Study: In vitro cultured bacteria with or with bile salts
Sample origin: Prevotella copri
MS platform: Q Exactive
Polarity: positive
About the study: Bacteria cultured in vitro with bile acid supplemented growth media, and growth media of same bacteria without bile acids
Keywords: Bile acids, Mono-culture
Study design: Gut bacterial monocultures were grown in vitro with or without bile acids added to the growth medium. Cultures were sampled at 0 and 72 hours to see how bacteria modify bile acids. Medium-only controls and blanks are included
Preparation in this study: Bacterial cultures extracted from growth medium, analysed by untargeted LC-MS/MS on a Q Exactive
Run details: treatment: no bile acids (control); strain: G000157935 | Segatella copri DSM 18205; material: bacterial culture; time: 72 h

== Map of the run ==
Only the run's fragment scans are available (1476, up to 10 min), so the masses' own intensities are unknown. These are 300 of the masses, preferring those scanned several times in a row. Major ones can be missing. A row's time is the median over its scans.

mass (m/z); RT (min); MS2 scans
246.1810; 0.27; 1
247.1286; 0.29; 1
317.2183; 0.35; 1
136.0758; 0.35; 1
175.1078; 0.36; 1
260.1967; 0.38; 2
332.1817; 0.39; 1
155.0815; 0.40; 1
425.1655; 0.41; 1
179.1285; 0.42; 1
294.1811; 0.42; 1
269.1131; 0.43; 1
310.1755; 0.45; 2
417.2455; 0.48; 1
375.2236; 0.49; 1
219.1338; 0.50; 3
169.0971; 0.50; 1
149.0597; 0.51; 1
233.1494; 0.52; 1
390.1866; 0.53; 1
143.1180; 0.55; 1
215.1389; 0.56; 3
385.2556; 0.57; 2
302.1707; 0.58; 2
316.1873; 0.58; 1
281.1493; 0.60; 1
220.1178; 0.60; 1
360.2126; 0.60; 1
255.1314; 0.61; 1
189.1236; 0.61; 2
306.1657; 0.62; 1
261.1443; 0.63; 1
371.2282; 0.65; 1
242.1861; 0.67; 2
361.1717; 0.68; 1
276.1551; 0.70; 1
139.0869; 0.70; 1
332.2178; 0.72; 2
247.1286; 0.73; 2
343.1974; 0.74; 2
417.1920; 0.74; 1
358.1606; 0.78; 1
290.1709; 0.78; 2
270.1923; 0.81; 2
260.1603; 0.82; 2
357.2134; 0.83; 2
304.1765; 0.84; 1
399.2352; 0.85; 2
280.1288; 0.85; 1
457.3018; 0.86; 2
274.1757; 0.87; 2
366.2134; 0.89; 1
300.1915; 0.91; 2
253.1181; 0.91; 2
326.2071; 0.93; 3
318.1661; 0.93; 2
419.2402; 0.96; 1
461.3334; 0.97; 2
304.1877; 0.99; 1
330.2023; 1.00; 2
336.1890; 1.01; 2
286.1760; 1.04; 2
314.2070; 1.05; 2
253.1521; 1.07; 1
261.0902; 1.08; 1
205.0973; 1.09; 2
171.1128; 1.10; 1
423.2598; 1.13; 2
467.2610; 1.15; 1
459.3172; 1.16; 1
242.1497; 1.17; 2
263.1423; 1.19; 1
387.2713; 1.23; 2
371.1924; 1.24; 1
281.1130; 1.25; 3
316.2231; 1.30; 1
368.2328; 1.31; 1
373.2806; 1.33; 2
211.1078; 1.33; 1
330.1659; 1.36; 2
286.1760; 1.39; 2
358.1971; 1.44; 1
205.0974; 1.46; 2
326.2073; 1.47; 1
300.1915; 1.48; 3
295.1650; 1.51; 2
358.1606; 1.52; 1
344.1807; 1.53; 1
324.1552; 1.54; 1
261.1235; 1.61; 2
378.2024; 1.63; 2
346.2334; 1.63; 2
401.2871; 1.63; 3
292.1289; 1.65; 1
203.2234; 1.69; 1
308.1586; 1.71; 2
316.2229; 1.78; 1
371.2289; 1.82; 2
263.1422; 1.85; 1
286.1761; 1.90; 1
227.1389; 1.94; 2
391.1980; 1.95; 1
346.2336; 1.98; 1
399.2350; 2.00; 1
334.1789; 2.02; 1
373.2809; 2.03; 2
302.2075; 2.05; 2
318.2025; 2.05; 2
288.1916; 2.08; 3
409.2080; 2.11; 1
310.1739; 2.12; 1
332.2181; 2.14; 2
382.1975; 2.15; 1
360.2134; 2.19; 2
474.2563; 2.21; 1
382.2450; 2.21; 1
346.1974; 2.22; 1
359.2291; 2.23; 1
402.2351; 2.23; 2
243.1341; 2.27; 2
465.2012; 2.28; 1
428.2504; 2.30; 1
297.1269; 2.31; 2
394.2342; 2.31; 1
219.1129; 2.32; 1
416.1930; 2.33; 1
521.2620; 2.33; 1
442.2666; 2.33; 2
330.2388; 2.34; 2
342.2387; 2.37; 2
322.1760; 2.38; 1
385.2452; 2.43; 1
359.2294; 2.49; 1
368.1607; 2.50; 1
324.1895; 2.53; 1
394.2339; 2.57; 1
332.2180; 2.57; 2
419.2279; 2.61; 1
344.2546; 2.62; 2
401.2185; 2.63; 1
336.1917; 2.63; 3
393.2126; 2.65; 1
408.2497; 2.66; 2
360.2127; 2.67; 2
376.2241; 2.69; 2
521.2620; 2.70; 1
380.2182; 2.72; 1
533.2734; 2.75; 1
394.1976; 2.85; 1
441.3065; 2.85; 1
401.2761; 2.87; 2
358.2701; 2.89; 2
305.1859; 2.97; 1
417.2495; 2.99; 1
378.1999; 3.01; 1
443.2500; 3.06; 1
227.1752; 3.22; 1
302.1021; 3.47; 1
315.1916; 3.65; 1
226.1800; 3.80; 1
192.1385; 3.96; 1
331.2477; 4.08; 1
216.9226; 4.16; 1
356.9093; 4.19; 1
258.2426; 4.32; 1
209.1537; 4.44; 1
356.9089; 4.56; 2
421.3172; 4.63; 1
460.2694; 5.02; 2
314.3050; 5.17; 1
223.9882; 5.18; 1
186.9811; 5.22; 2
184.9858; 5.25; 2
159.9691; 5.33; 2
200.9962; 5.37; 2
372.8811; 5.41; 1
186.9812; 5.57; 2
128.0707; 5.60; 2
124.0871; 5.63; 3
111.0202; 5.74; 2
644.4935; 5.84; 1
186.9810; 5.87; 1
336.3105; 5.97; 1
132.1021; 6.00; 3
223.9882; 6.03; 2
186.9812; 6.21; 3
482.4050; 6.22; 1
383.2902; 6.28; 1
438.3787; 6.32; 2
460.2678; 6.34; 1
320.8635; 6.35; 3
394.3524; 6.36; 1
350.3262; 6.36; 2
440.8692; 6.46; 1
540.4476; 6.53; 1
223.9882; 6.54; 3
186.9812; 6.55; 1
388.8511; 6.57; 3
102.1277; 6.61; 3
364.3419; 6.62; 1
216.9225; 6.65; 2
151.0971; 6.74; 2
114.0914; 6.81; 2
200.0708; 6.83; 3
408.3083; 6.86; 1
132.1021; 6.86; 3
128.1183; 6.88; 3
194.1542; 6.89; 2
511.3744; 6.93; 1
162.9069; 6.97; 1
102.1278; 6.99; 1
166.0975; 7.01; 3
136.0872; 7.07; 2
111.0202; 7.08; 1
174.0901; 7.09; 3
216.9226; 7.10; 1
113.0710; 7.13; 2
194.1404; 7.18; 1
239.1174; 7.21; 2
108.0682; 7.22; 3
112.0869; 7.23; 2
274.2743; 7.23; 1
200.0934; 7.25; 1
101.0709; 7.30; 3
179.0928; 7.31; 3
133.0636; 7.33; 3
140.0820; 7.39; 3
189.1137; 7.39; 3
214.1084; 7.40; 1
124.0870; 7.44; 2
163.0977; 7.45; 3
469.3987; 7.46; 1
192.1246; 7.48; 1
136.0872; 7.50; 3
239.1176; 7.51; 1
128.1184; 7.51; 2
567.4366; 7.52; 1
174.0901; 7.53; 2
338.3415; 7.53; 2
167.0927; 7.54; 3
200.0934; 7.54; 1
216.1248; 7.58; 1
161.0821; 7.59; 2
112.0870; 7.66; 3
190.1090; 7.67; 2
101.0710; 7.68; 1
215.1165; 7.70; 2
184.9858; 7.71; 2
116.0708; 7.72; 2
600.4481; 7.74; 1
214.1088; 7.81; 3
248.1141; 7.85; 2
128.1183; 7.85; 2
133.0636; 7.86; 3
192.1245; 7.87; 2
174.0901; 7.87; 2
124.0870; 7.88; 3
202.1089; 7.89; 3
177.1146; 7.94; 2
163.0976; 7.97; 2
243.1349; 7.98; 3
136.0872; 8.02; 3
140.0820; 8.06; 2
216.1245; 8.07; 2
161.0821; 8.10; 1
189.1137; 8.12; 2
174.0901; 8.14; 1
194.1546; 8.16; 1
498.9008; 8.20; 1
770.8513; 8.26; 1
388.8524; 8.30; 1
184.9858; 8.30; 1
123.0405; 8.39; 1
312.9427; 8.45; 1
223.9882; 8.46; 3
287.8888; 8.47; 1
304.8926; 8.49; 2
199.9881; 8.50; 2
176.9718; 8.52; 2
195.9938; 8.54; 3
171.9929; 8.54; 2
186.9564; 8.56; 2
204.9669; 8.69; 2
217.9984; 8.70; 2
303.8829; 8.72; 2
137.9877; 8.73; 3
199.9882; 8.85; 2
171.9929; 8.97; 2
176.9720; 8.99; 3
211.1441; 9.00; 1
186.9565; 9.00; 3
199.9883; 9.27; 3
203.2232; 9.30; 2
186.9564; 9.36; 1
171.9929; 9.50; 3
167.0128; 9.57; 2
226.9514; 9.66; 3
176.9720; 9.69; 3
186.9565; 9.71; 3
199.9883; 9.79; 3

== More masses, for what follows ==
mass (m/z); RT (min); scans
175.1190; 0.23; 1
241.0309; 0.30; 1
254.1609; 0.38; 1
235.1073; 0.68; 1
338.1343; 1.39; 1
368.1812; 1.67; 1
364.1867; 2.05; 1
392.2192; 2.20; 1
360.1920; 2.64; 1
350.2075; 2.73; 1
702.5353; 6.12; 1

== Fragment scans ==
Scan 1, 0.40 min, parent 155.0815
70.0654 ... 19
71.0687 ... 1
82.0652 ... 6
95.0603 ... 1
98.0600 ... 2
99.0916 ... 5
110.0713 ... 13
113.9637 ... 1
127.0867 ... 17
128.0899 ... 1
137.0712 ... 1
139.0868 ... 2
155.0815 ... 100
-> [M+H]+ of C7H10N2O2; probably Cyclo-prolylglycine, O=C1NCC(=O)N2CCCC12 or a near isomer. Likely class: Carboxylic acids and derivatives.
Annotated peaks:
  70.0654: C4H8N+
  82.0652: C5H8N+
  95.0603: C5H7N2+
  98.0600: C5H8NO+
  99.0916: C5H11N2+
  127.0867: C6H11N2O+
  137.0712: C7H9N2O+
  155.0815: precursor

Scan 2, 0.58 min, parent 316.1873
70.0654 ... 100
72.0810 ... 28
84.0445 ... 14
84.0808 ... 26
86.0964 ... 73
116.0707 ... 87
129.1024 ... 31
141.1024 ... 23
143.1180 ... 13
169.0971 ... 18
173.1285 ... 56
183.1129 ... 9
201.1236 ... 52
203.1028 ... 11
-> [M+H]+ of C14H25N3O5; a weak lead is Ser-Leu-Pro, CC(C)CC(NC(=O)C(N)CO)C(=O)N1CCCC1C(=O)O or something close to it. Likely class: Carboxylic acids and derivatives.
Annotated peaks:
  70.0654: C4H8N+
  72.0810: C4H10N+
  84.0445: C4H6NO+
  84.0808: C5H10N+
  86.0964: C5H12N+
  116.0707: C5H10NO2+
  129.1024: C6H13N2O+
  141.1024: C7H13N2O+
  143.1180: C7H15N2O+
  169.0971: C8H13N2O2+
  173.1285: C8H17N2O2+
  183.1129: C9H15N2O2+
  201.1236: C9H17N2O3+
  203.1028: C8H15N2O4+

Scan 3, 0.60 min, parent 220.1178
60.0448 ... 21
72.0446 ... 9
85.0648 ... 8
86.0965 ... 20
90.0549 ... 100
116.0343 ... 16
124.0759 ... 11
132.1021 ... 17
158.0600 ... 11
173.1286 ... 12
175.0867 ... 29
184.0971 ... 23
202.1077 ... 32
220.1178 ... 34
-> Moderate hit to pantothenic acid, CC(C)(CO)C(O)C(=O)NCCC(=O)O; C9H17NO5 as [M+H]+. The formula is firmer than the structure. (Organic oxygen compounds > Organooxygen compounds).
Annotated peaks:
  72.0446: C3H6NO+
  85.0648: C5H9O+
  86.0965: C5H12N+
  90.0549: C3H8NO2+
  116.0343: C4H6NO3+
  124.0759: C7H10NO+
  184.0971: C9H14NO3+
  202.1077: C9H16NO4+
  220.1178: precursor

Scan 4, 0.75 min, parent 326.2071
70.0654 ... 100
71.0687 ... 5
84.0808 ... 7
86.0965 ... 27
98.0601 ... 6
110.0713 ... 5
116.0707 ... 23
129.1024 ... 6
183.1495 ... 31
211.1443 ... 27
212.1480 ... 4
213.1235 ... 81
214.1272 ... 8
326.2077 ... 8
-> [M+H]+ of C16H27N3O4; a weak lead is Ile-Pro-Pro, CCC(C)C(N)C(=O)N1CCCC1C(=O)N1CCCC1C(=O)O or something close to it. Likely class: Polypeptides.
Annotated peaks:
  70.0654: C4H8N+
  84.0808: C5H10N+
  86.0965: C5H12N+
  98.0601: C5H8NO+
  110.0713: C5H8N3+
  116.0707: C5H10NO2+
  129.1024: C6H13N2O+
  183.1495: C10H19N2O+
  211.1443: C11H19N2O2+
  213.1235: C10H17N2O3+
  326.2077: precursor

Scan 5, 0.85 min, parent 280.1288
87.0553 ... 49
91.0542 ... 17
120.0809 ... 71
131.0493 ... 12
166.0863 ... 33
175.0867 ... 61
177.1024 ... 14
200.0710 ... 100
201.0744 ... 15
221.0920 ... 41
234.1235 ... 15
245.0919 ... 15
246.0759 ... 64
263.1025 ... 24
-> Neutral formula C13H17N3O4 ([M+H]+); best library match asparaginyl-phenylalanine, SMILES NC(=O)CC(N)C(=O)NC(Cc1ccccc1)C(=O)O. Regioisomers cannot be ruled out by MS2. Belongs to Organic acids and derivatives > Carboxylic acids and derivatives.
Annotated peaks:
  87.0553: C3H7N2O+
  91.0542: C7H7+ benzyl/tropylium
  120.0809: C8H10N+ phenylalanine immonium
  131.0493: C9H7O+
  166.0863: C9H12NO2+
  175.0867: C10H11N2O+
  177.1024: C10H13N2O+
  200.0710: C12H10NO2+
  221.0920: C11H13N2O3+
  234.1235: C12H16N3O2+
  245.0919: C13H13N2O3+
  263.1025: C13H15N2O4+

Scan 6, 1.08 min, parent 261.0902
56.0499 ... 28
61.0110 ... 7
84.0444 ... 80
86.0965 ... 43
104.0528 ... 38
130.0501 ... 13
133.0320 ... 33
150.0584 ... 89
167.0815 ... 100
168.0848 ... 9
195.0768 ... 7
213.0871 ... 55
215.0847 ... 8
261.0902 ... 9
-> Level 2: PyroGlu-Met | C10H16N2O4S | [M+H]+ | CSCCC(NC(=O)C1CCC(=O)N1)C(=O)O. Class: Carboxylic acids and derivatives.
Annotated peaks:
  84.0444: C4H6NO+
  86.0965: C5H12N+
  104.0528: C4H10NS+
  130.0501: C5H8NO3+
  133.0320: C5H9O2S+
  150.0584: C5H12NO2S+
  167.0815: C8H11N2O2+
  195.0768: C9H11N2O3+
  213.0871: C9H13N2O4+
  215.0847: C9H15N2O2S+
  261.0902: precursor

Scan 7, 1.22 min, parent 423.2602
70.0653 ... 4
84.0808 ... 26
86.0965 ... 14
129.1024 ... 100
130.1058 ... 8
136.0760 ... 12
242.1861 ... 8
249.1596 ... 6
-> [M+H]+ of C21H34N4O5; a weak lead is Lys-Leu-Tyr, CC(C)CC(NC(=O)C(N)CCCCN)C(=O)NC(Cc1ccc(O)cc1)C(=O)O or something close to it. Likely class: Polypeptides.
Annotated peaks:
  70.0653: C4H8N+
  84.0808: C5H10N+
  86.0965: C5H12N+
  129.1024: C6H13N2O+
  136.0760: C8H10NO+
  242.1861: C12H24N3O2+
  249.1596: C14H21N2O2+
Structure candidates for C21H34N4O5 [M+H]+, most likely first:
  Lys-Leu-Tyr, CC(C)CC(NC(=O)C(N)CCCCN)C(=O)NC(Cc1ccc(O)cc1)C(=O)O, p=0.24
  Lys-Ile-Tyr, CCC(C)C(NC(=O)C(N)CCCCN)C(=O)NC(Cc1ccc(O)cc1)C(=O)O, p=0.13
  Leu-Lys-Tyr, CC(C)CC(N)C(=O)NC(CCCCN)C(=O)NC(Cc1ccc(O)cc1)C(=O)O, p=0.11
  none of these, p=0.52

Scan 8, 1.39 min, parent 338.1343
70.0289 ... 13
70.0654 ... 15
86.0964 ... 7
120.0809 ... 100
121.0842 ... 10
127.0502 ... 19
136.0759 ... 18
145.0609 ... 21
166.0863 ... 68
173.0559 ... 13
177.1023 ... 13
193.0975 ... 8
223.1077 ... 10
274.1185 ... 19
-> [M+H]+ of C15H19N3O6; a weak lead is Asp-Gly-Phe, NC(CC(=O)O)C(=O)NCC(=O)NC(Cc1ccccc1)C(=O)O or something close to it.
Annotated peaks:
  70.0289: C3H4NO+
  70.0654: C4H8N+
  86.0964: C5H12N+
  120.0809: C8H10N+
  127.0502: C5H7N2O2+
  136.0759: C8H10NO+
  145.0609: C5H9N2O3+
  166.0863: C9H12NO2+
  173.0559: C6H9N2O4+
  177.1023: C10H13N2O+
  193.0975: C10H13N2O2+
  223.1077: C11H15N2O3+
  274.1185: C14H16N3O3+

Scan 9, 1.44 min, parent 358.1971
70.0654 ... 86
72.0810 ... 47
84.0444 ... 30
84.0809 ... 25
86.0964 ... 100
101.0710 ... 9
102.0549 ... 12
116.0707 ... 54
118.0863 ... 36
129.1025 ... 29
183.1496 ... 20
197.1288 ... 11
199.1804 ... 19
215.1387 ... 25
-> [M+H]+ of C16H27N3O6; a weak lead is Ile-Glu-Pro, CCC(C)C(N)C(=O)NC(CCC(=O)O)C(=O)N1CCCC1C(=O)O or something close to it. Likely class: Carboxylic acids and derivatives.
Annotated peaks:
  70.0654: C4H8N+
  72.0810: C4H10N+
  84.0444: C4H6NO+
  84.0809: C5H10N+
  86.0964: C5H12N+
  101.0710: C4H9N2O+
  102.0549: C4H8NO2+
  116.0707: C5H10NO2+
  118.0863: C5H12NO2+
  129.1025: C6H13N2O+
  183.1496: C10H19N2O+
  197.1288: C10H17N2O2+
  199.1804: C11H23N2O+
  215.1387: C10H19N2O3+

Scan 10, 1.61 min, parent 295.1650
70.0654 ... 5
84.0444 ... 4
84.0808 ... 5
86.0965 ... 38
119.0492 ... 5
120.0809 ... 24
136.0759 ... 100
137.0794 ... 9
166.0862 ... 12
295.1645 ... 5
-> H-Tyr-Leu-OH, C15H22N2O4, [M+H]+, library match (level 2). SMILES CC(C)CC(NC(=O)C(N)Cc1ccc(O)cc1)C(=O)O No standard was run, so an isomer is possible. Class: Organic acids and derivatives > Carboxylic acids and derivatives.
Annotated peaks:
  70.0654: C4H8N+
  84.0444: C4H6NO+
  84.0808: C5H10N+
  86.0965: C5H12N+
  119.0492: C8H7O+
  120.0809: C8H10N+
  136.0759: C8H10NO+
  166.0862: C9H12NO2+
  295.1645: precursor

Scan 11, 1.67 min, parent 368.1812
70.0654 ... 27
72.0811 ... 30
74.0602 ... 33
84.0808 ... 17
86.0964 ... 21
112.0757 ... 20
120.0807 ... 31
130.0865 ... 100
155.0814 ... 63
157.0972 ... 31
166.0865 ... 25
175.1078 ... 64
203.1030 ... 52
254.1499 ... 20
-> [M+H]+ of C17H25N3O6; a weak lead is Thr-Thr-Phe, CC(O)C(N)C(=O)NC(C(=O)NC(Cc1ccccc1)C(=O)O)C(C)O or something close to it. Likely class: Polypeptides.
Annotated peaks:
  70.0654: C4H8N+
  72.0811: C4H10N+
  74.0602: C3H8NO+
  84.0808: C5H10N+
  86.0964: C5H12N+
  112.0757: C6H10NO+
  120.0807: C8H10N+
  130.0865: C6H12NO2+
  155.0814: C7H11N2O2+
  157.0972: C7H13N2O2+
  166.0865: C9H12NO2+
  175.1078: C7H15N2O3+
  203.1030: C8H15N2O4+
  254.1499: C12H20N3O3+

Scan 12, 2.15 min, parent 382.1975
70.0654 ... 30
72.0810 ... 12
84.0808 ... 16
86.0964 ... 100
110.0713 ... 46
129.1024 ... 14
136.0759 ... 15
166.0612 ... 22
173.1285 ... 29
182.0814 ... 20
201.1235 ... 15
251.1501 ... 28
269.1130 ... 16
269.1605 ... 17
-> [M+H]+ of C18H27N3O6; a weak lead is Ile-Ser-Tyr, CCC(C)C(N)C(=O)NC(CO)C(=O)NC(Cc1ccc(O)cc1)C(=O)O or something close to it. Likely class: Polypeptides.
Annotated peaks:
  70.0654: C4H8N+
  72.0810: C4H10N+
  84.0808: C5H10N+
  86.0964: C5H12N+
  110.0713: C5H8N3+
  129.1024: C6H13N2O+
  136.0759: C8H10NO+
  166.0612: C7H8N3O2+
  173.1285: C8H17N2O2+
  182.0814: C9H12NO3+
  201.1235: C9H17N2O3+
  269.1130: C12H17N2O5+
Structure candidates for C18H27N3O6 [M+H]+, most likely first:
  Ile-Ser-Tyr, CCC(C)C(N)C(=O)NC(CO)C(=O)NC(Cc1ccc(O)cc1)C(=O)O, p=0.14
  Leu-Ser-Tyr, CC(C)CC(N)C(=O)NC(CO)C(=O)NC(Cc1ccc(O)cc1)C(=O)O, p=0.04
  none of these, p=0.82

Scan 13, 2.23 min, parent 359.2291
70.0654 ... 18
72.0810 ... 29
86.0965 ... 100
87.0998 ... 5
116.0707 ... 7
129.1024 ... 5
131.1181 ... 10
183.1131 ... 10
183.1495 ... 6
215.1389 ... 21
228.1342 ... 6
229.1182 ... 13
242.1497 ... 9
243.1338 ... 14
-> [M+H]+ of C16H30N4O5; a weak lead is Ile-Gln-Val, CCC(C)C(N)C(=O)NC(CCC(N)=O)C(=O)NC(C(=O)O)C(C)C or something close to it. Likely class: Carboxylic acids and derivatives.
Annotated peaks:
  70.0654: C4H8N+
  72.0810: C4H10N+
  86.0965: C5H12N+
  116.0707: C5H10NO2+
  129.1024: C6H13N2O+
  131.1181: C6H15N2O+
  183.1131: C9H15N2O2+
  183.1495: C10H19N2O+
  215.1389: C10H19N2O3+
  228.1342: C10H18N3O3+
  229.1182: C10H17N2O4+
  242.1497: C11H20N3O3+
  243.1338: C11H19N2O4+
Structure candidates for C16H30N4O5 [M+H]+, most likely first:
  Ile-Gln-Val, CCC(C)C(N)C(=O)NC(CCC(N)=O)C(=O)NC(C(=O)O)C(C)C, p=0.38
  Leu-Gln-Val, CC(C)CC(N)C(=O)NC(CCC(N)=O)C(=O)NC(C(=O)O)C(C)C, p=0.11
  none of these, p=0.51

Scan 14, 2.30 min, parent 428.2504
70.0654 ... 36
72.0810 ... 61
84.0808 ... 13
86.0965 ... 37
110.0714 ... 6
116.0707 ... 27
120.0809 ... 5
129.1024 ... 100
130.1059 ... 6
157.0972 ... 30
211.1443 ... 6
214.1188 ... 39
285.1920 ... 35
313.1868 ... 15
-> [M+H]+ of C19H33N5O6; a weak lead is CC(C)C(NC(=O)CN)C(=O)NCC(=O)NC(C(=O)N1CCCC1C(=O)O)C(C)C or something close to it. Likely class: Polypeptides.
Annotated peaks:
  70.0654: C4H8N+
  72.0810: C4H10N+
  84.0808: C5H10N+
  86.0965: C5H12N+
  110.0714: C5H8N3+
  116.0707: C5H10NO2+
  120.0809: C8H10N+
  129.1024: C6H13N2O+
  157.0972: C7H13N2O2+
  211.1443: C11H19N2O2+
  214.1188: C9H16N3O3+
  285.1920: C13H25N4O3+
  313.1868: C14H25N4O4+

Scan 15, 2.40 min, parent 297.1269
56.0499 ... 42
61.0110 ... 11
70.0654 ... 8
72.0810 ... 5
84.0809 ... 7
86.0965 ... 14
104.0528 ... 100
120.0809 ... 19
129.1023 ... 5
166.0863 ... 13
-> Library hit: H-Met-Phe-OH; C14H20N2O3S; [M+H]+; C(Cc1ccccc1)(NC(=O)C(N)CCSC)C(=O)O. (Carboxylic acids and derivatives).
Annotated peaks:
  56.0499: C3H6N+
  61.0110: C2H5S+
  70.0654: C4H8N+
  72.0810: C4H10N+
  84.0809: C5H10N+
  86.0965: C5H12N+
  104.0528: C4H10NS+
  120.0809: C8H10N+ phenylalanine immonium
  166.0863: C9H12NO2+

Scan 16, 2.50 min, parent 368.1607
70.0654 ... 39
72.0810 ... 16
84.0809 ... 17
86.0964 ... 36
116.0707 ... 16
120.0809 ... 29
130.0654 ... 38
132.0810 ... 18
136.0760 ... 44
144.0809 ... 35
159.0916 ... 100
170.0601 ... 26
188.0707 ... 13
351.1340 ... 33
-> [M+H]+ of C20H21N3O4; probably Tryptophyltyrosine, NC(Cc1c[nH]c2ccccc12)C(=O)NC(Cc1ccc(O)cc1)C(=O)O or a near isomer. Likely class: Carboxylic acids and derivatives.
Annotated peaks:
  70.0654: C4H8N+
  72.0810: C4H10N+
  84.0809: C5H10N+
  86.0964: C5H12N+
  116.0707: C5H10NO2+
  120.0809: C8H10N+
  130.0654: C9H8N+
  132.0810: C9H10N+
  136.0760: C8H10NO+
  144.0809: C10H10N+
  159.0916: C10H11N2+
  170.0601: C11H8NO+
  188.0707: C11H10NO2+
  351.1340: C20H19N2O4+

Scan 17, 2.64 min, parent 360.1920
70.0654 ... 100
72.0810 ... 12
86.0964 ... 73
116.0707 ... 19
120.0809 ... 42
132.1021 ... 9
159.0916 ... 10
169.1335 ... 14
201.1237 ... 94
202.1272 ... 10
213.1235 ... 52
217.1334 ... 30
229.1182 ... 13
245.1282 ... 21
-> [M+H]+ of C19H25N3O4; probably Phe-Pro-Pro, NC(Cc1ccccc1)C(=O)N1CCCC1C(=O)N1CCCC1C(=O)O or a near isomer. Likely class: Polypeptides.
Annotated peaks:
  70.0654: C4H8N+
  72.0810: C4H10N+
  86.0964: C5H12N+
  116.0707: C5H10NO2+
  120.0809: C8H10N+
  132.1021: C6H14NO2+
  159.0916: C10H11N2+
  169.1335: C9H17N2O+
  201.1237: C9H17N2O3+
  213.1235: C10H17N2O3+
  217.1334: C13H17N2O+
  229.1182: C10H17N2O4+
  245.1282: C14H17N2O2+

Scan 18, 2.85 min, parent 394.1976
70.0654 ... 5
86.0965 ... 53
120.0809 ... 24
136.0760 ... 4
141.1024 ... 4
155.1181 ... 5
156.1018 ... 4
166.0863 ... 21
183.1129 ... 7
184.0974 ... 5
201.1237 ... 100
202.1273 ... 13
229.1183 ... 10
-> [M+H]+ of C19H27N3O6; a weak lead is Asp-Ile-Phe, CCC(C)C(NC(=O)C(N)CC(=O)O)C(=O)NC(Cc1ccccc1)C(=O)O or something close to it. Likely class: Polypeptides.
Annotated peaks:
  70.0654: C4H8N+
  86.0965: C5H12N+
  120.0809: C8H10N+
  136.0760: C8H10NO+
  141.1024: C7H13N2O+
  155.1181: C8H15N2O+
  156.1018: C8H14NO2+
  166.0863: C9H12NO2+
  183.1129: C9H15N2O2+
  184.0974: C9H14NO3+
  201.1237: C9H17N2O3+
  229.1183: C10H17N2O4+

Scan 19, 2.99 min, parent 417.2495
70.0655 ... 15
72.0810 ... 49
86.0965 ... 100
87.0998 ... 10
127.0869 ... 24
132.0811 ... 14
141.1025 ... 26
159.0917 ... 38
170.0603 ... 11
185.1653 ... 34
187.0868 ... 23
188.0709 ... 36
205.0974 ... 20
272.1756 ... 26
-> [M+H]+ of C22H32N4O4; a weak lead is CC(C)CC(NC(=O)C(N)C(C)C)C(=O)NC(Cc1c[nH]c2ccccc12)C(=O)O or something close to it. Likely class: Polypeptides.
Annotated peaks:
  70.0655: C4H8N+
  72.0810: C4H10N+
  86.0965: C5H12N+
  127.0869: C6H11N2O+
  132.0811: C9H10N+
  141.1025: C7H13N2O+
  159.0917: C10H11N2+
  170.0603: C11H8NO+
  185.1653: C10H21N2O+
  187.0868: C11H11N2O+
  188.0709: C11H10NO2+
  205.0974: C11H13N2O2+
  272.1756: C16H22N3O+
Structure candidates for C22H32N4O4 [M+H]+, most likely first:
  CC(C)CC(NC(=O)C(N)C(C)C)C(=O)NC(Cc1c[nH]c2ccccc12)C(=O)O, p=0.14
  CCC(C)C(NC(=O)C(N)C(C)C)C(=O)NC(Cc1c[nH]c2ccccc12)C(=O)O, p=0.05
  none of these, p=0.81

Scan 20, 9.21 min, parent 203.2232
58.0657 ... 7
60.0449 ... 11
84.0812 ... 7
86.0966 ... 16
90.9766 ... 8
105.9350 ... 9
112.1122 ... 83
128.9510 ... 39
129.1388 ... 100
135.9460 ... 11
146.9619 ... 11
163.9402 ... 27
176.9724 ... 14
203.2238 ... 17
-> Likely Spermine, NCCCNCCCCNCCCN (C10H26N4, [M+H]+). Much of the strong signal is not assigned to this ion.

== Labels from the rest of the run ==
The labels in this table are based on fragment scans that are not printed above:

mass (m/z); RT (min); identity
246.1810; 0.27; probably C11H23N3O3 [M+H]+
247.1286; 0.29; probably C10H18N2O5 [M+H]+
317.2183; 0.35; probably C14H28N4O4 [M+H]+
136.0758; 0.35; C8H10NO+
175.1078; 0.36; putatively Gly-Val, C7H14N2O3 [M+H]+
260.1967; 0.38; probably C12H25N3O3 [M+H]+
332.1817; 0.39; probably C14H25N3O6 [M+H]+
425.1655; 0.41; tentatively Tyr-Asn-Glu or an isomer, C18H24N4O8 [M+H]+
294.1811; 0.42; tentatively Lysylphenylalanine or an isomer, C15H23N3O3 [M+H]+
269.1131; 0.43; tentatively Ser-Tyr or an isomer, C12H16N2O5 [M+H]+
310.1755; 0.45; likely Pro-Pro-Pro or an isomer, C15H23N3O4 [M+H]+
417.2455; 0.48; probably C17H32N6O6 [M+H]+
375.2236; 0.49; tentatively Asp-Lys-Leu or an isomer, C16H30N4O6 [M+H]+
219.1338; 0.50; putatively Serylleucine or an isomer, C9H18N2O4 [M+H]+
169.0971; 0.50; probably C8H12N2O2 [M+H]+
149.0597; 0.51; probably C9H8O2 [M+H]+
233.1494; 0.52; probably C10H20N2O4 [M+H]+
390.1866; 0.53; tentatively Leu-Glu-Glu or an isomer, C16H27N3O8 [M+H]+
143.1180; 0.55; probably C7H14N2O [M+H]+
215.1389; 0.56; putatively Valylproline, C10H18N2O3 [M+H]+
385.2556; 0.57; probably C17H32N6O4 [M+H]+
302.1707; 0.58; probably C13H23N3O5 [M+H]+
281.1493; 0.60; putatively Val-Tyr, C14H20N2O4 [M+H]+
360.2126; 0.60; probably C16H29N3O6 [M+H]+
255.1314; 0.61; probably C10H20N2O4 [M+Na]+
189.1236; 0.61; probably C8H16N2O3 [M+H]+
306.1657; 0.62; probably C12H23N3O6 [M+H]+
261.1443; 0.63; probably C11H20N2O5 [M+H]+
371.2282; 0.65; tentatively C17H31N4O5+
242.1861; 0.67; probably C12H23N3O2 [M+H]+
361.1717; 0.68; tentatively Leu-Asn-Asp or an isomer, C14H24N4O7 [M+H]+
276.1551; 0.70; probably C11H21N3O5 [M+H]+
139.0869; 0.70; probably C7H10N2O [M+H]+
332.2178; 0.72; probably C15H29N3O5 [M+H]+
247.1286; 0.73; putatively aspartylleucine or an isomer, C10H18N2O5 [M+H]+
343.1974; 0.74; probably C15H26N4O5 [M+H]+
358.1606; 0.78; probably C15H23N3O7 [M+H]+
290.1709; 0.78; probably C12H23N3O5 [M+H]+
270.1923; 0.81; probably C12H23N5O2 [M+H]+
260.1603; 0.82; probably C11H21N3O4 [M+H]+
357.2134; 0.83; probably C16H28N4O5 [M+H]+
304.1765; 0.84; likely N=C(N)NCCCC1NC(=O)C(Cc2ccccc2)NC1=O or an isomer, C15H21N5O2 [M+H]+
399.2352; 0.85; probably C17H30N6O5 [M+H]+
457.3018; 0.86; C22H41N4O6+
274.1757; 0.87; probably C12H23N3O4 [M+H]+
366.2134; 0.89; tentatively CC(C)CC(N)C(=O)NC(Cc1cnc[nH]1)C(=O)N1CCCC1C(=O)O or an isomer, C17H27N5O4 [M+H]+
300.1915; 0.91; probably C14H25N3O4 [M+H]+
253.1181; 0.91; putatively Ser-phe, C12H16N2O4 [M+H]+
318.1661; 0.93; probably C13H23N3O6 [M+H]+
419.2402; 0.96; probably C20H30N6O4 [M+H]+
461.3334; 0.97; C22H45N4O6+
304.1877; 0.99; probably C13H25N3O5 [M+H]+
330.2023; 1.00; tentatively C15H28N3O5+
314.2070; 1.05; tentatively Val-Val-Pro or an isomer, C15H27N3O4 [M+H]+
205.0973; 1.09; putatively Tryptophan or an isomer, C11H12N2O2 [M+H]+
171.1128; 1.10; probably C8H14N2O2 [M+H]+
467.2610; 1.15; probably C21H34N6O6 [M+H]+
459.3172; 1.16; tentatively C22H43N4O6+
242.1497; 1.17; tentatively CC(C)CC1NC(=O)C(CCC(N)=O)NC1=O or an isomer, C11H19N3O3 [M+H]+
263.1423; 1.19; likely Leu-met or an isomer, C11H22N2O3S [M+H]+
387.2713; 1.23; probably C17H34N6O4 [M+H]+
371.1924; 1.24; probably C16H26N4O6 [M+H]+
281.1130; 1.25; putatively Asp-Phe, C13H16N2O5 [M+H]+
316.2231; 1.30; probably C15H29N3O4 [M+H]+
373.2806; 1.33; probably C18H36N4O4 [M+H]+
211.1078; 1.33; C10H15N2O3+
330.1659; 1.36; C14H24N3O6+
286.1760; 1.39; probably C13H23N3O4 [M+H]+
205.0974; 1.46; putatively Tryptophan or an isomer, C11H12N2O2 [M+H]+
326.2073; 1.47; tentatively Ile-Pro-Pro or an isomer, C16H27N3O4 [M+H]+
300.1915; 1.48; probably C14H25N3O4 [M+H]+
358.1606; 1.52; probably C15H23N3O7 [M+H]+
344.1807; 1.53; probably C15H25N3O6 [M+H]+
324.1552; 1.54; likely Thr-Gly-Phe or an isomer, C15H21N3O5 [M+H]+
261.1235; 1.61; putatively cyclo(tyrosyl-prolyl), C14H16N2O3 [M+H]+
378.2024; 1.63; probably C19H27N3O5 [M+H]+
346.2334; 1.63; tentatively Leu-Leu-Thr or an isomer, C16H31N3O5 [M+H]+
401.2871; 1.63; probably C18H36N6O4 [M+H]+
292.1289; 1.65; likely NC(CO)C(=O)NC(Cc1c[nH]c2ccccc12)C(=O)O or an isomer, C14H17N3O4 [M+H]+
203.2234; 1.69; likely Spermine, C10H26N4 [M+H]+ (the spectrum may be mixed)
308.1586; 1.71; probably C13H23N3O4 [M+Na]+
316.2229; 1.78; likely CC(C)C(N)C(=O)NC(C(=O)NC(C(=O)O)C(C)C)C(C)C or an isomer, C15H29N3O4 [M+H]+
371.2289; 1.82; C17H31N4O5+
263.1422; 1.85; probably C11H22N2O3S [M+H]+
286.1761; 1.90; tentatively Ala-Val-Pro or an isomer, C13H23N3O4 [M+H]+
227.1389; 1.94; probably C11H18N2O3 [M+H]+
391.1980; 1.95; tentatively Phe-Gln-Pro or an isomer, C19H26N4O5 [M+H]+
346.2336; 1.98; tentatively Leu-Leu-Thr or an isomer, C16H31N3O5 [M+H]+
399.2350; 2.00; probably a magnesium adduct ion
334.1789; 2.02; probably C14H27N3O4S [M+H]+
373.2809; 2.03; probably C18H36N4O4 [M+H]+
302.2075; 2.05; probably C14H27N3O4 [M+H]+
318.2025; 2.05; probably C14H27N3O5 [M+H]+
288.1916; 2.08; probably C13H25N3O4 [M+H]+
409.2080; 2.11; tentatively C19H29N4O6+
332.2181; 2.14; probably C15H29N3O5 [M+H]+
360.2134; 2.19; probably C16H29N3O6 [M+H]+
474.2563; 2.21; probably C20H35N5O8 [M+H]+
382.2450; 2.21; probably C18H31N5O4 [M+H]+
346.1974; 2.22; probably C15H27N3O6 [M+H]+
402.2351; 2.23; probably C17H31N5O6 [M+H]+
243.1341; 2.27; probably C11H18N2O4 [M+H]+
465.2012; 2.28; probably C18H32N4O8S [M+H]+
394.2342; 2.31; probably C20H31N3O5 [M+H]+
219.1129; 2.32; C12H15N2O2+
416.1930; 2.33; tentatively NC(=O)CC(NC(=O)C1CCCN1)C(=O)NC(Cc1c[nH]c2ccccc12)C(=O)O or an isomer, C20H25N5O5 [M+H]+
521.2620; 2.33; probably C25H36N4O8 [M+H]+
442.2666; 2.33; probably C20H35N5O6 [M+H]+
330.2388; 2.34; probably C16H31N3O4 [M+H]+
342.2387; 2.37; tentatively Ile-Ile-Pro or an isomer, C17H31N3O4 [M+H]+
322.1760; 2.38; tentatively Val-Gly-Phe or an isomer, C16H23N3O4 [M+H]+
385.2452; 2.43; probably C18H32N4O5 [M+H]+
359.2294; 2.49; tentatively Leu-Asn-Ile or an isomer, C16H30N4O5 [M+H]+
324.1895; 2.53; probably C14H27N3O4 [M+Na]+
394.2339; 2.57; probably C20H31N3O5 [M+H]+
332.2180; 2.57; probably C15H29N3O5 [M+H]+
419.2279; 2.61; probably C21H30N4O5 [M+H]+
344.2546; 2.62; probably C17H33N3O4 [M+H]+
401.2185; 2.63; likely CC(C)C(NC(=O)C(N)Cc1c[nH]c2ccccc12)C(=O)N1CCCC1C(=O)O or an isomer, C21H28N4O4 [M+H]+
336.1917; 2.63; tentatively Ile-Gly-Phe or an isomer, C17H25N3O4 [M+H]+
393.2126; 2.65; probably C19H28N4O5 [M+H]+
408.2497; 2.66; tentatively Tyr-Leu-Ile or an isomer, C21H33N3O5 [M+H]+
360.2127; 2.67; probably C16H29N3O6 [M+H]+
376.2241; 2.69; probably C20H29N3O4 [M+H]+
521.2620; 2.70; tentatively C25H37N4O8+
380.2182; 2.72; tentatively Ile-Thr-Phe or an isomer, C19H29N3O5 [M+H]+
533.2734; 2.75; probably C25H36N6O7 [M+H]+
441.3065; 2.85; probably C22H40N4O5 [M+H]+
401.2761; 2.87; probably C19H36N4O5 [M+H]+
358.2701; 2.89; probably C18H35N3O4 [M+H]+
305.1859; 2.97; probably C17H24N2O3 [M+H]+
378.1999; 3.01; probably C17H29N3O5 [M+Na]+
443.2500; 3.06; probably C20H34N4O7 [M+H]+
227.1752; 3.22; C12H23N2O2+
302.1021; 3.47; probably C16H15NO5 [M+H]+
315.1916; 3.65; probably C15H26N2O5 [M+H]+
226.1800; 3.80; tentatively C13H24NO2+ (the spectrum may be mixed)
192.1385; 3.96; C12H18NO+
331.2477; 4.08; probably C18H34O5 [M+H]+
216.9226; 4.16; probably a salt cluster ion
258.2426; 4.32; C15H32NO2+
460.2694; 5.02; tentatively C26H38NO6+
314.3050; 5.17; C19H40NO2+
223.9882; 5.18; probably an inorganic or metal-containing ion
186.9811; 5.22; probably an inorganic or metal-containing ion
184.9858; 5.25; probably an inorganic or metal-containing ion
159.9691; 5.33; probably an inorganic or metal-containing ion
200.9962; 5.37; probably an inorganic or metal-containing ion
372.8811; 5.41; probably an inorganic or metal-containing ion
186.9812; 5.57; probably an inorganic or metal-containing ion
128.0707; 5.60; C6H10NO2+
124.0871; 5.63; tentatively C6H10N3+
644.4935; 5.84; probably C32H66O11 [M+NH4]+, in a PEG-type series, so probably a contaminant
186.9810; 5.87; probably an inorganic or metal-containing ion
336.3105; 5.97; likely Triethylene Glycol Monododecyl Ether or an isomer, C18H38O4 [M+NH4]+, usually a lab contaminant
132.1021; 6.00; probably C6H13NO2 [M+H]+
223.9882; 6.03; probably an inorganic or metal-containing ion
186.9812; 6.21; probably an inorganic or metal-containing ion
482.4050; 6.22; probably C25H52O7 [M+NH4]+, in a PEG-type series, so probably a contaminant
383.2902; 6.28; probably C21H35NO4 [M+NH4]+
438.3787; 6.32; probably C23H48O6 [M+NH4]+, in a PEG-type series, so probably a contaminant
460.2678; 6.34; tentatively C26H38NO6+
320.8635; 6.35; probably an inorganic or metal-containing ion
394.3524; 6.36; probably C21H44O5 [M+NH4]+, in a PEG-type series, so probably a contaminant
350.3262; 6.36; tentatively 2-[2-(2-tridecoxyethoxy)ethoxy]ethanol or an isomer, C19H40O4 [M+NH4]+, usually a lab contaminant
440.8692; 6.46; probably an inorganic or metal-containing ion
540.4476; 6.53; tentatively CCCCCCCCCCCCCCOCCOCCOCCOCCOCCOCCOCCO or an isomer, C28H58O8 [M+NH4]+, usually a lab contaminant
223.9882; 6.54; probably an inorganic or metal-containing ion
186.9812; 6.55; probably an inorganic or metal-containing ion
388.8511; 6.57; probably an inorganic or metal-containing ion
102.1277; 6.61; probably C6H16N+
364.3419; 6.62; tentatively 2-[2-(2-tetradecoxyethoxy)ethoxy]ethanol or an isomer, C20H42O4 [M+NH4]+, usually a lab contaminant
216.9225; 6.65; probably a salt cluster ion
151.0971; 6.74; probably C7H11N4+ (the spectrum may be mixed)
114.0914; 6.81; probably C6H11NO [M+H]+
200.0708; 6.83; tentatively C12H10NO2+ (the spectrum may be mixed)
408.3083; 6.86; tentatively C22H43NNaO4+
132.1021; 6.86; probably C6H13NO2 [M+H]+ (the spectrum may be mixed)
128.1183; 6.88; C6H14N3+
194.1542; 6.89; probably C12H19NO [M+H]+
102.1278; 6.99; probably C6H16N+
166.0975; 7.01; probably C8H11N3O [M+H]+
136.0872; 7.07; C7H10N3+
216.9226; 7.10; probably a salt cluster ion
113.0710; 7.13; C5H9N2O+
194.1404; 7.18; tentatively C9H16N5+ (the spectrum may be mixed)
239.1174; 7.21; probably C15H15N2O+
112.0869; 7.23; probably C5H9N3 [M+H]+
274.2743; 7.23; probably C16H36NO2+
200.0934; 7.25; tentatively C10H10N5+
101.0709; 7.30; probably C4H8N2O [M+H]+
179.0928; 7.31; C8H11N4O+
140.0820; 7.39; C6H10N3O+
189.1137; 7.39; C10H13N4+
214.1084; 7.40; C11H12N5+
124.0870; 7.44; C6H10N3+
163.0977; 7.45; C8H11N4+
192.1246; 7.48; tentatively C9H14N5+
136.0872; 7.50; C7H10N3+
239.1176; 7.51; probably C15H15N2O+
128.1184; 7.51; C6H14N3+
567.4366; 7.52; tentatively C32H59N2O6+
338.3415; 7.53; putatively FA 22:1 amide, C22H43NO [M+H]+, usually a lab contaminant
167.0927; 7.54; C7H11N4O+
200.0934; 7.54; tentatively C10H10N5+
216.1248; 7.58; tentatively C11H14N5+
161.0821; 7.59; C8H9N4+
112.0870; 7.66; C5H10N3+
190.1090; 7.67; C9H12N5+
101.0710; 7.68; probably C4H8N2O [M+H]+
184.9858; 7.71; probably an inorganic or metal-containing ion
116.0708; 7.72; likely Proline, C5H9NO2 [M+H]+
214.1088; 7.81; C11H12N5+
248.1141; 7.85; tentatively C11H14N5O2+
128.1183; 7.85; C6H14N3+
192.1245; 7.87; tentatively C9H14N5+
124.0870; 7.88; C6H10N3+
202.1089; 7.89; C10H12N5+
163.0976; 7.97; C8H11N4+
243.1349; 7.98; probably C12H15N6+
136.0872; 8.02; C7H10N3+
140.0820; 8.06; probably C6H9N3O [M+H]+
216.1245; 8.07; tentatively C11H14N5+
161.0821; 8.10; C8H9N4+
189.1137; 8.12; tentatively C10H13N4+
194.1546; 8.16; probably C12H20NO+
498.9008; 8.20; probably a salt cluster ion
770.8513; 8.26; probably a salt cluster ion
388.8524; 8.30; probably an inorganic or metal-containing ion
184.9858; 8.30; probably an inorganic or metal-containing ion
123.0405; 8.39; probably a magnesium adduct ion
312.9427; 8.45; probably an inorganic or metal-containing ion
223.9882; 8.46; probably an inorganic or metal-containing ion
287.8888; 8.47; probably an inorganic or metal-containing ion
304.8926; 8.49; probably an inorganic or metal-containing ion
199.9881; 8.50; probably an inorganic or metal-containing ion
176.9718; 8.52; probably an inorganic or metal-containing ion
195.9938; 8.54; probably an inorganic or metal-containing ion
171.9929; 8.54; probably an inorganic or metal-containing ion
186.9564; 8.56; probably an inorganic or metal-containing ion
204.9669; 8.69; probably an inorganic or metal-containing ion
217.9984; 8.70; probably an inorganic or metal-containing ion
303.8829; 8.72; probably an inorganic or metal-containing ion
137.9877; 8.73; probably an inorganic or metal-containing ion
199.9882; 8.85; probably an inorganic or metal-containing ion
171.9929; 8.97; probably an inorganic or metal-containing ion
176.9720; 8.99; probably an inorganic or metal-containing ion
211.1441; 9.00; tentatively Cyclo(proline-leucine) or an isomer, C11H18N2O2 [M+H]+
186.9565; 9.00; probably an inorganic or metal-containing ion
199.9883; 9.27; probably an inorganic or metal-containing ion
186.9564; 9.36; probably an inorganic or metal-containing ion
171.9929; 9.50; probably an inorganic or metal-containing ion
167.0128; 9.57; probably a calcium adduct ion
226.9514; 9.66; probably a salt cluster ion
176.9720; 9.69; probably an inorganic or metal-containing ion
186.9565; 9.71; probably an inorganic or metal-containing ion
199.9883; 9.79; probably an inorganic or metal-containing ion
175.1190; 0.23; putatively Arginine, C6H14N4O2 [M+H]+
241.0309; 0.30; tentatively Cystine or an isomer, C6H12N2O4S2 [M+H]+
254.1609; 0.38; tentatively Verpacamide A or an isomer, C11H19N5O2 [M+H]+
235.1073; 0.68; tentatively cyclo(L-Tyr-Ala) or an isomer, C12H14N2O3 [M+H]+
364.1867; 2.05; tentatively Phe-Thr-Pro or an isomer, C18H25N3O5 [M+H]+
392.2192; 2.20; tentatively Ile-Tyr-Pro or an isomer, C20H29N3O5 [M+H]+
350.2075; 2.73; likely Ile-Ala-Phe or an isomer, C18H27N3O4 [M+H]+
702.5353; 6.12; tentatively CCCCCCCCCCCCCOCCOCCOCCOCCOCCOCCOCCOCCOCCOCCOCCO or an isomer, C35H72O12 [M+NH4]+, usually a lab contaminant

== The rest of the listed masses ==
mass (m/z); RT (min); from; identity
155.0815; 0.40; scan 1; likely Cyclo-prolylglycine or an isomer, C7H10N2O2 [M+H]+
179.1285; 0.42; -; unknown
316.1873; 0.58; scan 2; tentatively Ser-Leu-Pro or an isomer, C14H25N3O5 [M+H]+
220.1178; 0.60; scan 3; tentatively pantothenic acid or an isomer, C9H17NO5 [M+H]+
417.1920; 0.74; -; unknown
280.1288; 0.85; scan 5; putatively asparaginyl-phenylalanine, C13H17N3O4 [M+H]+
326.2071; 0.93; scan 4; tentatively Ile-Pro-Pro or an isomer, C16H27N3O4 [M+H]+
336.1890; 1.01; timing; probably [M+Na]+ of the molecule that gives 314.2070 (tentatively Val-Val-Pro or an isomer)
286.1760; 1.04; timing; probably [M+H-H2O]+ of the molecule that gives 304.1877 (C13H25N3O5)
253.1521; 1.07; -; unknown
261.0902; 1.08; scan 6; putatively PyroGlu-Met, C10H16N2O4S [M+H]+
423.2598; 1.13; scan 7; tentatively Lys-Leu-Tyr or an isomer, C21H34N4O5 [M+H]+
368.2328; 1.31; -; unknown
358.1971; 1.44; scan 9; tentatively Ile-Glu-Pro or an isomer, C16H27N3O6 [M+H]+
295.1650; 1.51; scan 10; putatively H-Tyr-Leu-OH or an isomer, C15H22N2O4 [M+H]+
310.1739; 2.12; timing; probably [M+Na]+ of the molecule that gives 288.1916 (C13H25N3O4)
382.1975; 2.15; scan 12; tentatively Ile-Ser-Tyr or an isomer, C18H27N3O6 [M+H]+
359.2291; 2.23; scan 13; tentatively Ile-Gln-Val or an isomer, C16H30N4O5 [M+H]+
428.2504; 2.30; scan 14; tentatively CC(C)C(NC(=O)CN)C(=O)NCC(=O)NC(C(=O)N1CCCC1C(=O)O)C(C)C or an isomer, C19H33N5O6 [M+H]+
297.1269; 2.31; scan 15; putatively H-Met-Phe-OH, C14H20N2O3S [M+H]+
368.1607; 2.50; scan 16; likely Tryptophyltyrosine or an isomer, C20H21N3O4 [M+H]+
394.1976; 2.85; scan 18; tentatively Asp-Ile-Phe or an isomer, C19H27N3O6 [M+H]+
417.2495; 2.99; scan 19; tentatively CC(C)CC(NC(=O)C(N)C(C)C)C(=O)NC(Cc1c[nH]c2ccccc12)C(=O)O or an isomer, C22H32N4O4 [M+H]+
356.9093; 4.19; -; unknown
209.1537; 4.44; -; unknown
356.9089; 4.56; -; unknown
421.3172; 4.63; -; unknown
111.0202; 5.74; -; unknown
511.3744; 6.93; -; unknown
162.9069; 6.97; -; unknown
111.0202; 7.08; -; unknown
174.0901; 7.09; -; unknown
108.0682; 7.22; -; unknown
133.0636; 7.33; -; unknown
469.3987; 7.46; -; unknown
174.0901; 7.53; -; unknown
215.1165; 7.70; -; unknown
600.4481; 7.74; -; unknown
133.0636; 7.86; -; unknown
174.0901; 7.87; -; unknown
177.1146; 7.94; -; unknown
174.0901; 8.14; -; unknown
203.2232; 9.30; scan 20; likely Spermine, C10H26N4 [M+H]+ (the spectrum may be mixed)
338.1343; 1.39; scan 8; tentatively Asp-Gly-Phe or an isomer, C15H19N3O6 [M+H]+
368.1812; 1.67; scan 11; tentatively Thr-Thr-Phe or an isomer, C17H25N3O6 [M+H]+
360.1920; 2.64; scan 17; likely Phe-Pro-Pro or an isomer, C19H25N3O4 [M+H]+

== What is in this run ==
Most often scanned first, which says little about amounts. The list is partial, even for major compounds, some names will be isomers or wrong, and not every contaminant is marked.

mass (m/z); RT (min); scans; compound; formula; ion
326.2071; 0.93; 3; tentatively Ile-Pro-Pro or an isomer; C16H27N3O4; [M+H]+
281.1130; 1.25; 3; putatively Asp-Phe; C13H16N2O5; [M+H]+
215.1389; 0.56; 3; putatively Valylproline; C10H18N2O3; [M+H]+
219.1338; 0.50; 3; putatively Serylleucine or an isomer; C9H18N2O4; [M+H]+
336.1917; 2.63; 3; tentatively Ile-Gly-Phe or an isomer; C17H25N3O4; [M+H]+
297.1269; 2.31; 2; putatively H-Met-Phe-OH; C14H20N2O3S; [M+H]+
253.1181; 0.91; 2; putatively Ser-phe; C12H16N2O4; [M+H]+
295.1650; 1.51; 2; putatively H-Tyr-Leu-OH or an isomer; C15H22N2O4; [M+H]+
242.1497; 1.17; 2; tentatively CC(C)CC1NC(=O)C(CCC(N)=O)NC1=O or an isomer; C11H19N3O3; [M+H]+
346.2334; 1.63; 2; tentatively Leu-Leu-Thr or an isomer; C16H31N3O5; [M+H]+
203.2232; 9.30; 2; likely Spermine (the spectrum may be mixed); C10H26N4; [M+H]+
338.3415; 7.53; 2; putatively FA 22:1 amide, usually a lab contaminant; C22H43NO; [M+H]+
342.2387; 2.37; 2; tentatively Ile-Ile-Pro or an isomer; C17H31N3O4; [M+H]+
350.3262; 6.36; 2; tentatively 2-[2-(2-tridecoxyethoxy)ethoxy]ethanol or an isomer, usually a lab contaminant; C19H40O4; [M+NH4]+
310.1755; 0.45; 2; likely Pro-Pro-Pro or an isomer; C15H23N3O4; [M+H]+
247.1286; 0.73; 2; putatively aspartylleucine or an isomer; C10H18N2O5; [M+H]+
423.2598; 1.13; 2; tentatively Lys-Leu-Tyr or an isomer; C21H34N4O5; [M+H]+
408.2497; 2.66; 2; tentatively Tyr-Leu-Ile or an isomer; C21H33N3O5; [M+H]+
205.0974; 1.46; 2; putatively Tryptophan or an isomer; C11H12N2O2; [M+H]+
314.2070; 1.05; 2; tentatively Val-Val-Pro or an isomer; C15H27N3O4; [M+H]+
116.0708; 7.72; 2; likely Proline; C5H9NO2; [M+H]+
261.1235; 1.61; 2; putatively cyclo(tyrosyl-prolyl); C14H16N2O3; [M+H]+
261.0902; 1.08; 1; putatively PyroGlu-Met; C10H16N2O4S; [M+H]+
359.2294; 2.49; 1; tentatively Leu-Asn-Ile or an isomer; C16H30N4O5; [M+H]+
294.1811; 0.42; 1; tentatively Lysylphenylalanine or an isomer; C15H23N3O3; [M+H]+
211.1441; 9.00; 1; tentatively Cyclo(proline-leucine) or an isomer; C11H18N2O2; [M+H]+
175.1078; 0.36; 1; putatively Gly-Val; C7H14N2O3; [M+H]+
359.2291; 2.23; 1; tentatively Ile-Gln-Val or an isomer; C16H30N4O5; [M+H]+
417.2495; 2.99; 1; tentatively CC(C)CC(NC(=O)C(N)C(C)C)C(=O)NC(Cc1c[nH]c2ccccc12)C(=O)O or an isomer; C22H32N4O4; [M+H]+
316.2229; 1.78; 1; likely CC(C)C(N)C(=O)NC(C(=O)NC(C(=O)O)C(C)C)C(C)C or an isomer; C15H29N3O4; [M+H]+
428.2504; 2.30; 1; tentatively CC(C)C(NC(=O)CN)C(=O)NCC(=O)NC(C(=O)N1CCCC1C(=O)O)C(C)C or an isomer; C19H33N5O6; [M+H]+
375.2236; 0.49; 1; tentatively Asp-Lys-Leu or an isomer; C16H30N4O6; [M+H]+
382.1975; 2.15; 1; tentatively Ile-Ser-Tyr or an isomer; C18H27N3O6; [M+H]+
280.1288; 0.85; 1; putatively asparaginyl-phenylalanine; C13H17N3O4; [M+H]+
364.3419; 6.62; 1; tentatively 2-[2-(2-tetradecoxyethoxy)ethoxy]ethanol or an isomer, usually a lab contaminant; C20H42O4; [M+NH4]+
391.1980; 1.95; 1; tentatively Phe-Gln-Pro or an isomer; C19H26N4O5; [M+H]+
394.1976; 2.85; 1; tentatively Asp-Ile-Phe or an isomer; C19H27N3O6; [M+H]+
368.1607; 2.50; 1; likely Tryptophyltyrosine or an isomer; C20H21N3O4; [M+H]+
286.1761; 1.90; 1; tentatively Ala-Val-Pro or an isomer; C13H23N3O4; [M+H]+
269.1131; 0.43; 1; tentatively Ser-Tyr or an isomer; C12H16N2O5; [M+H]+
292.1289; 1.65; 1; likely NC(CO)C(=O)NC(Cc1c[nH]c2ccccc12)C(=O)O or an isomer; C14H17N3O4; [M+H]+
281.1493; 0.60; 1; putatively Val-Tyr; C14H20N2O4; [M+H]+
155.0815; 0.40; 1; likely Cyclo-prolylglycine or an isomer; C7H10N2O2; [M+H]+
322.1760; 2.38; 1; tentatively Val-Gly-Phe or an isomer; C16H23N3O4; [M+H]+
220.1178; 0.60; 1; tentatively pantothenic acid or an isomer; C9H17NO5; [M+H]+
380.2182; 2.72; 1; tentatively Ile-Thr-Phe or an isomer; C19H29N3O5; [M+H]+
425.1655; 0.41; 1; tentatively Tyr-Asn-Glu or an isomer; C18H24N4O8; [M+H]+
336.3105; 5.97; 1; likely Triethylene Glycol Monododecyl Ether or an isomer, usually a lab contaminant; C18H38O4; [M+NH4]+
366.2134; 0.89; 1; tentatively CC(C)CC(N)C(=O)NC(Cc1cnc[nH]1)C(=O)N1CCCC1C(=O)O or an isomer; C17H27N5O4; [M+H]+
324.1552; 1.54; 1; likely Thr-Gly-Phe or an isomer; C15H21N3O5; [M+H]+
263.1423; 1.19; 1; likely Leu-met or an isomer; C11H22N2O3S; [M+H]+
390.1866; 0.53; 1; tentatively Leu-Glu-Glu or an isomer; C16H27N3O8; [M+H]+
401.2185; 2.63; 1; likely CC(C)C(NC(=O)C(N)Cc1c[nH]c2ccccc12)C(=O)N1CCCC1C(=O)O or an isomer; C21H28N4O4; [M+H]+
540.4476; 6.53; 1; tentatively CCCCCCCCCCCCCCOCCOCCOCCOCCOCCOCCOCCO or an isomer, usually a lab contaminant; C28H58O8; [M+NH4]+
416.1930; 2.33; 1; tentatively NC(=O)CC(NC(=O)C1CCCN1)C(=O)NC(Cc1c[nH]c2ccccc12)C(=O)O or an isomer; C20H25N5O5; [M+H]+
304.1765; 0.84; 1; likely N=C(N)NCCCC1NC(=O)C(Cc2ccccc2)NC1=O or an isomer; C15H21N5O2; [M+H]+
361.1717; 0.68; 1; tentatively Leu-Asn-Asp or an isomer; C14H24N4O7; [M+H]+
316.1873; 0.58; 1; tentatively Ser-Leu-Pro or an isomer; C14H25N3O5; [M+H]+
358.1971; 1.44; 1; tentatively Ile-Glu-Pro or an isomer; C16H27N3O6; [M+H]+
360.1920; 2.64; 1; likely Phe-Pro-Pro or an isomer; C19H25N3O4; [M+H]+
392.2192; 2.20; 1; tentatively Ile-Tyr-Pro or an isomer; C20H29N3O5; [M+H]+
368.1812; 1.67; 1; tentatively Thr-Thr-Phe or an isomer; C17H25N3O6; [M+H]+
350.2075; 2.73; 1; likely Ile-Ala-Phe or an isomer; C18H27N3O4; [M+H]+
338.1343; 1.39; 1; tentatively Asp-Gly-Phe or an isomer; C15H19N3O6; [M+H]+
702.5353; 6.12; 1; tentatively CCCCCCCCCCCCCOCCOCCOCCOCCOCCOCCOCCOCCOCCOCCOCCO or an isomer, usually a lab contaminant; C35H72O12; [M+NH4]+
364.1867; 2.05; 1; tentatively Phe-Thr-Pro or an isomer; C18H25N3O5; [M+H]+
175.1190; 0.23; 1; putatively Arginine; C6H14N4O2; [M+H]+
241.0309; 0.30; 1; tentatively Cystine or an isomer; C6H12N2O4S2; [M+H]+
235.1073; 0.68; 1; tentatively cyclo(L-Tyr-Ala) or an isomer; C12H14N2O3; [M+H]+
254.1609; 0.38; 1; tentatively Verpacamide A or an isomer; C11H19N5O2; [M+H]+